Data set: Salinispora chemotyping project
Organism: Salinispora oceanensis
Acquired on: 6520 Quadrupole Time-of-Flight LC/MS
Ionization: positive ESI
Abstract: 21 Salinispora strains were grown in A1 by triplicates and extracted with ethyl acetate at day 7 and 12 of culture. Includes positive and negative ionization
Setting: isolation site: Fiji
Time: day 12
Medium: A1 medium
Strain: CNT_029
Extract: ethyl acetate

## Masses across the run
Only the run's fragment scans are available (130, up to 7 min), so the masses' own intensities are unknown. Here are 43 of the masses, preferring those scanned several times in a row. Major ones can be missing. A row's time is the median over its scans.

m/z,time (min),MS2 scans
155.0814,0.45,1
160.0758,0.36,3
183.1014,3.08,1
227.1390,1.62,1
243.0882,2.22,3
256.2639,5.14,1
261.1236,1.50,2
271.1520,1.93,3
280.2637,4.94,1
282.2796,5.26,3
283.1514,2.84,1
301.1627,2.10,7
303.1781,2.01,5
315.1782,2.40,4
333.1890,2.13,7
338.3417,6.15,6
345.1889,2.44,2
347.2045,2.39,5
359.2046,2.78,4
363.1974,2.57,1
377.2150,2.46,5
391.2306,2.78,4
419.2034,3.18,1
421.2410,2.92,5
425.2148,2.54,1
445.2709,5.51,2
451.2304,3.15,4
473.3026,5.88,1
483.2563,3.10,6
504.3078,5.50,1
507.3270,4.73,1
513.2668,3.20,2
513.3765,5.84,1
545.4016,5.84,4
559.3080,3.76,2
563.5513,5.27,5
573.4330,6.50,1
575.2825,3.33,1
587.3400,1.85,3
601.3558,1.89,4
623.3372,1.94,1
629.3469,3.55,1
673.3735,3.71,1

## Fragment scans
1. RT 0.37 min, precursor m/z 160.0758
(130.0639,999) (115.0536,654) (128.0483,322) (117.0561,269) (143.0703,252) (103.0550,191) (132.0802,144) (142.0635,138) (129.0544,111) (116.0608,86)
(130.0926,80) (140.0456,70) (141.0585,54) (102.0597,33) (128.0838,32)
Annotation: Likely formula C10H9NO ([M+H]+, ion C10H10NO+). Estimated probability 0.98.
Annotated peaks: m/z 132.0802 C9H10N+ (CO lost); m/z 130.0639 C9H8N+ (CH2O lost); m/z 128.0483 C9H6N+ (CH4O lost); m/z 117.0561 C8H7N+•; m/z 115.0536 C9H7+ (CH3NO lost); m/z 103.0550 C8H7+ (C2H3NO lost)

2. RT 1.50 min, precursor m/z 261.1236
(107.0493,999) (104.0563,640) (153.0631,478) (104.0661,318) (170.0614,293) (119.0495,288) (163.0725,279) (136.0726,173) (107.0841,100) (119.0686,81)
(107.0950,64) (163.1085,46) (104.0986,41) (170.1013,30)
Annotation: Likely formula C14H16N2O3 ([M+H]+, ion C14H17N2O3+). Much of the strong signal is not assigned to this ion.

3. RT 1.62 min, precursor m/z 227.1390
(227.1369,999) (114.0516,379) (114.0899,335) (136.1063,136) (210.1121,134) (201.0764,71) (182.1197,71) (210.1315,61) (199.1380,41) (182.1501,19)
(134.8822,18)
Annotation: Likely formula C11H18N2O3 ([M+H]+, ion C11H19N2O3+).

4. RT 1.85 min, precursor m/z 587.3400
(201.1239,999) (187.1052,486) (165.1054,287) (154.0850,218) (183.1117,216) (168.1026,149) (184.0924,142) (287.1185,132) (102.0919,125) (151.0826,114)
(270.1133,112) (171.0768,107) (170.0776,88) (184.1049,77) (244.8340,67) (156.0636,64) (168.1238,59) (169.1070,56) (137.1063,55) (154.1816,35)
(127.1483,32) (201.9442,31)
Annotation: Likely desmethylenylnocardamine, O=C1CCC(=O)N(O)CCCCCNC(=O)CCC(=O)N(O)CCCCNC(=O)CCC(=O)N(O)CCCCCN1 (C26H46N6O9, [M+H]+). Estimated probability 0.86.
Chance of each structure for C26H46N6O9 [M+H]+: desmethylenylnocardamine, O=C1CCC(=O)N(O)CCCCCNC(=O)CCC(=O)N(O)CCCCNC(=O)CCC(=O)N(O)CCCCCN1 0.86; none of these 0.14
Annotated peaks: m/z 270.1133 C16H16NO3+; m/z 201.1239 C9H17N2O3+; m/z 184.0924 C4H14N3O5+; m/z 183.1117 C9H15N2O2+; m/z 171.0768 C7H11N2O3+; m/z 170.0776 C3H12N3O5+; m/z 168.1238 C7H14N5+; m/z 168.1026 C9H14NO2+; m/z 137.1063 C8H13N2+; m/z 102.0919 C5H12NO+

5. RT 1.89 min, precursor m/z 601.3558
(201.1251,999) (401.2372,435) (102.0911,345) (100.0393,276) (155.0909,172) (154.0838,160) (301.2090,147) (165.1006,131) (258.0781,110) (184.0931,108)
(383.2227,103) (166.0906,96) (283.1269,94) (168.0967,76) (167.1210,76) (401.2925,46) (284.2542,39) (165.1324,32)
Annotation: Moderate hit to deferrioxamine E, O=C1CCC(=O)N(O)CCCCCNC(=O)CCC(=O)N(O)CCCCCNC(=O)CCC(=O)N(O)CCCCCN1; C27H48N6O9 as [M+H]+. The formula is firmer than the structure.
Annotated peaks: m/z 201.1251 C12H15N3+•; m/z 184.0931 C4H14N3O5+; m/z 168.0967 C4H14N3O4+; m/z 165.1006 C7H11N5+•; m/z 154.0838 C6H10N4O+•; m/z 102.0911 C5H12NO+; m/z 100.0393 C4H6NO2+

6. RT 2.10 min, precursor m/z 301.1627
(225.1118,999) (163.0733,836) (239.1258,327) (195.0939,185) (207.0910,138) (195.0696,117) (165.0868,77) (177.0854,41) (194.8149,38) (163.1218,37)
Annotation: Likely formula C11H20N6O4 ([M+H]+, ion C11H21N6O4+). Estimated probability 0.90.
Chance of each structure: COCNc1nc(N(CO)COC)nc(N(CO)COC)n1 as [M+H-H2O]+ 0.18; COCNc1nc(NC(C)=O)nc(N(COC)COC)n1 as [M+H]+ 0.07; COCN(CO)c1nc(NCO)nc(N(COC)COC)n1 as [M+H-H2O]+ 0.06; COCNc1nc(N(C)COC)nc(N(C=O)COC)n1 as [M+H]+ 0.04; none of these 0.65
Annotated peaks: m/z 225.1118 C10H15N3O3+•; m/z 163.0733 C6H7N6+

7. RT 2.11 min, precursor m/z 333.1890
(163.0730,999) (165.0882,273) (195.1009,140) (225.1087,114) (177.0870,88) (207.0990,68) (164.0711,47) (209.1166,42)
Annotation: Likely formula C12H24N6O5 ([M+H]+, ion C12H25N6O5+). Estimated probability 0.97.
Chance of each structure for C12H24N6O5 [M+H]+: COCN(COC)c1nc(NCO)nc(N(COC)COC)n1 0.47; COCNc1nc(N(CO)COC)nc(N(COC)COC)n1 0.30; none of these 0.23
Annotated peaks: m/z 225.1087 C10H15N3O3+•; m/z 165.0882 C6H9N6+; m/z 164.0711 C9H10NO2+; m/z 163.0730 C6H7N6+

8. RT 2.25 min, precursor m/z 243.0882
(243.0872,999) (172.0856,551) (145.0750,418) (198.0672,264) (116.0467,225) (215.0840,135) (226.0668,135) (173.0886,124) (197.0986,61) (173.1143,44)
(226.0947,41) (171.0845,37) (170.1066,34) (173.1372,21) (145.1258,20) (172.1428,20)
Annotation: Likely lumichrome, Cc1cc2nc3[nH]c(=O)[nH]c(=O)c3nc2cc1C (C12H10N4O2, [M+H]+). Estimated probability 0.71.
Chance of each structure for C12H10N4O2 [M+H]+: lumichrome, Cc1cc2nc3[nH]c(=O)[nH]c(=O)c3nc2cc1C 0.71; 6,7-dimethyl-1H-benzo[g]pteridine-2,4-dione, Cc1ccc2nc3[nH]c(=O)[nH]c(=O)c3nc2c1C 0.05; 6,8-dimethyl-1H-benzo[g]pteridine-2,4-dione, Cc1cc(C)c2nc3c(=O)[nH]c(=O)[nH]c3nc2c1 0.04; none of these 0.20
Annotated peaks: m/z 243.0872 precursor; m/z 198.0672 C11H8N3O+ (CH3NO lost); m/z 172.0856 C10H10N3+ (C2HNO2 lost); m/z 145.0750 C9H9N2+ (C3H2N2O2 lost)

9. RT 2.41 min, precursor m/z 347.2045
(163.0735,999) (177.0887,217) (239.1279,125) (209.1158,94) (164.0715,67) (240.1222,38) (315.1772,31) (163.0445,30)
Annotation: Tentatively COCNc1nc(N(COC)COC)nc(N(COC)COC)n1 (C13H26N6O5, [M+H]+). Estimated probability 0.69.
Chance of each structure for C13H26N6O5 [M+H]+: COCNc1nc(N(COC)COC)nc(N(COC)COC)n1 0.69; none of these 0.31
Annotated peaks: m/z 177.0887 C7H9N6+; m/z 164.0715 C9H10NO2+

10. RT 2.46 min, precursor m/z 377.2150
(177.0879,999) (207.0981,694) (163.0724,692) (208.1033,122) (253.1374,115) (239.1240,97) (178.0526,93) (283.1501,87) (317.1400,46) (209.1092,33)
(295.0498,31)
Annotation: C14H28N6O6, [M+H]+: C(OC)N(COC)c1nc(N(CO)COC)nc(N(COC)COC)n1 or an isomer (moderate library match).
Annotated peaks: m/z 283.1501 C11H19N6O3+; m/z 239.1240 C8H19N2O6+; m/z 163.0724 C6H7N6+

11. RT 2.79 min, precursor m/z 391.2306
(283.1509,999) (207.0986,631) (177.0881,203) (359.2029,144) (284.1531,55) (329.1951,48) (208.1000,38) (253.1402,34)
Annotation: Neutral formula C15H30N6O6 ([M+H]+); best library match Hexa(methoxymethyl)melamine, SMILES O(C)CN(COC)c1nc(N(COC)COC)nc(N(COC)COC)n1.
Annotated peaks: m/z 359.2029 C14H27N6O5+ (CH4O lost); m/z 283.1509 C13H21N3O4+•; m/z 253.1402 C9H21N2O6+; m/z 177.0881 C7H9N6+

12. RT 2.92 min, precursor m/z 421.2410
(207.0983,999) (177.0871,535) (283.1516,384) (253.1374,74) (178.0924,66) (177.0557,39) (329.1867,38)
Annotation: Likely COCOCN(COC)c1nc(N(COC)COC)nc(N(COC)COC)n1 (C16H32N6O7, [M+H]+). Estimated probability 0.76.
Chance of each structure for C16H32N6O7 [M+H]+: COCOCN(COC)c1nc(N(COC)COC)nc(N(COC)COC)n1 0.76; none of these 0.24

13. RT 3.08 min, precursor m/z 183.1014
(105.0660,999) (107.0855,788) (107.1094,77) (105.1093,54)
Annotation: Likely formula C10H14O3 ([M+H]+, ion C10H15O3+). Much of the strong signal is not assigned to this ion.

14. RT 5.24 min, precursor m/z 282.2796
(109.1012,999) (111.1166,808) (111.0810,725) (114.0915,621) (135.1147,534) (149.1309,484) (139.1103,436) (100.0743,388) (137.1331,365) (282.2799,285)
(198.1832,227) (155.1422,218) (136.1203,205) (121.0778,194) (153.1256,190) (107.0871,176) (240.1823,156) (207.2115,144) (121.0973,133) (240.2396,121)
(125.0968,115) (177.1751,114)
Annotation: Likely formula C18H35NO ([M+H]+, ion C18H36NO+). Estimated probability 0.92.
Annotated peaks: m/z 282.2799 precursor; m/z 207.2115 C15H27+ (C3H9NO lost); m/z 155.1422 C10H19O+; m/z 139.1103 C9H15O+; m/z 137.1331 C10H17+; m/z 125.0968 C8H13O+; m/z 114.0915 C6H12NO+; m/z 111.1166 C8H15+; m/z 111.0810 C7H11O+; m/z 109.1012 C8H13+

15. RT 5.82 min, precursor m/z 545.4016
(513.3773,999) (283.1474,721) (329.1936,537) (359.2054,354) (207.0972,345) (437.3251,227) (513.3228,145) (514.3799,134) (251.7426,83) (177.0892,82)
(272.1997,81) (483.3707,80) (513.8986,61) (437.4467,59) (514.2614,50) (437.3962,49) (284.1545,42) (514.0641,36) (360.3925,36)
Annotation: Likely formula C26H52N6O6 ([M+H]+, ion C26H53N6O6+). A better scan would help confirm this. Estimated probability 0.72.
Chance of each structure for C26H52N6O6 [M+H]+: CCCCCCCCCCCCOCN(COC)c1nc(N(COC)COC)nc(N(COC)COC)n1 (in silico) 0.15; none of these 0.85
Annotated peaks: m/z 513.3773 C25H49N6O5+ (CH4O lost); m/z 437.3962 C24H49N6O+; m/z 437.3251 C24H43N3O4+•; m/z 359.2054 C14H27N6O5+; m/z 284.1545 C8H22N5O6+; m/z 283.1474 C22H19+; m/z 272.1997 C18H26NO+

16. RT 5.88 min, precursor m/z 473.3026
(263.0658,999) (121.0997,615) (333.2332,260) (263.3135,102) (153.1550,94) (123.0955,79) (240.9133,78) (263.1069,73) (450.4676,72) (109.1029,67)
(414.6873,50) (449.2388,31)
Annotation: Tentatively Salinipostin A, CCCCCCCCCCCCCCCOP1(=O)OCC2COC(=O)C2=C(CCCC)O1 or a related isomer (C25H45O6P, [M+H]+). Estimated probability 0.66.
Annotated peaks: m/z 263.0658 C10H16O6P+

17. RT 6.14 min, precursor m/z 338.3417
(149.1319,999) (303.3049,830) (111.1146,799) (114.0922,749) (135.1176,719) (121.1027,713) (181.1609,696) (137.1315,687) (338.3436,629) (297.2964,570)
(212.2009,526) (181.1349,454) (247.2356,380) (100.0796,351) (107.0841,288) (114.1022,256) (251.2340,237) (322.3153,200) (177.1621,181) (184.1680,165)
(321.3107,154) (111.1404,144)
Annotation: Likely formula C22H43NO ([M+H]+, ion C22H44NO+).

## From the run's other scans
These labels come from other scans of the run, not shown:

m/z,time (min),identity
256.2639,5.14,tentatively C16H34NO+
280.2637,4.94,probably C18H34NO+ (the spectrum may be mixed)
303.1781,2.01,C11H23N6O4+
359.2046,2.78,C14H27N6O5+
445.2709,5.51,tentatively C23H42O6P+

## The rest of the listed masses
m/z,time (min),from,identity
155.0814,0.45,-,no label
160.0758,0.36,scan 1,probably C10H9NO [M+H]+
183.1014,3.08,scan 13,probably C10H14O3 [M+H]+ (the spectrum may be mixed)
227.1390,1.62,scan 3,probably C11H18N2O3 [M+H]+
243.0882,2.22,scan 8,"likely lumichrome, C12H10N4O2 [M+H]+"
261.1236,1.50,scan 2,probably C14H16N2O3 [M+H]+ (the spectrum may be mixed)
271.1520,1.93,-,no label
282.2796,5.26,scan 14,probably C18H35NO [M+H]+
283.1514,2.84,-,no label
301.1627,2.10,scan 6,probably C11H20N6O4 [M+H]+
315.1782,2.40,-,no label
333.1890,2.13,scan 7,probably C12H24N6O5 [M+H]+
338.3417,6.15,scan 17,probably C22H43NO [M+H]+
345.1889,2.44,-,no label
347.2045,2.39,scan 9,"tentatively COCNc1nc(N(COC)COC)nc(N(COC)COC)n1, C13H26N6O5 [M+H]+, usually a lab contaminant"
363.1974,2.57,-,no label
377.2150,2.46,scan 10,"tentatively COCN(CO)c1nc(N(COC)COC)nc(N(COC)COC)n1 or an isomer, C14H28N6O6 [M+H]+, usually a lab contaminant"
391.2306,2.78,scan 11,"putatively Hexa(methoxymethyl)melamine, C15H30N6O6 [M+H]+, usually a lab contaminant"
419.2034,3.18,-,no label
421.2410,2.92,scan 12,"likely COCOCN(COC)c1nc(N(COC)COC)nc(N(COC)COC)n1, C16H32N6O7 [M+H]+, usually a lab contaminant"
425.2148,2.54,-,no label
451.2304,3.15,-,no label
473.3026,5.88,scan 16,"tentatively Salinipostin A or an isomer, C25H45O6P [M+H]+"
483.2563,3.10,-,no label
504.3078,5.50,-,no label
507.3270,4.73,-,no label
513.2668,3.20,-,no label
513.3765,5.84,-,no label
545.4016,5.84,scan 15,probably C26H52N6O6 [M+H]+
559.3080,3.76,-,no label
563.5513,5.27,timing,probably [2M+H]+ of the molecule that gives 282.2796 (C18H35NO)
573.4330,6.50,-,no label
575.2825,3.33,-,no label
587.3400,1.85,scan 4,"likely desmethylenylnocardamine, C26H46N6O9 [M+H]+"
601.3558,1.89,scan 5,"tentatively deferrioxamine E or an isomer, C27H48N6O9 [M+H]+"
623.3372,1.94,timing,probably [M+Na]+ of the molecule that gives 601.3558 (tentatively deferrioxamine E or an isomer)
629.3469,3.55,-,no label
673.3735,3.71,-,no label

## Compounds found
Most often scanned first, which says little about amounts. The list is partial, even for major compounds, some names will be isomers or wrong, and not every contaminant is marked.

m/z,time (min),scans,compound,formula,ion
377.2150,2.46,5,"tentatively COCN(CO)c1nc(N(COC)COC)nc(N(COC)COC)n1 or an isomer, usually a lab contaminant",C14H28N6O6,[M+H]+
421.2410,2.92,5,"likely COCOCN(COC)c1nc(N(COC)COC)nc(N(COC)COC)n1, usually a lab contaminant",C16H32N6O7,[M+H]+
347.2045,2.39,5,"tentatively COCNc1nc(N(COC)COC)nc(N(COC)COC)n1, usually a lab contaminant",C13H26N6O5,[M+H]+
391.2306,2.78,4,"putatively Hexa(methoxymethyl)melamine, usually a lab contaminant",C15H30N6O6,[M+H]+
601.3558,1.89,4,tentatively deferrioxamine E or an isomer,C27H48N6O9,[M+H]+
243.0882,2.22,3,likely lumichrome,C12H10N4O2,[M+H]+
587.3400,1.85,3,likely desmethylenylnocardamine,C26H46N6O9,[M+H]+
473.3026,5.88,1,tentatively Salinipostin A or an isomer,C25H45O6P,[M+H]+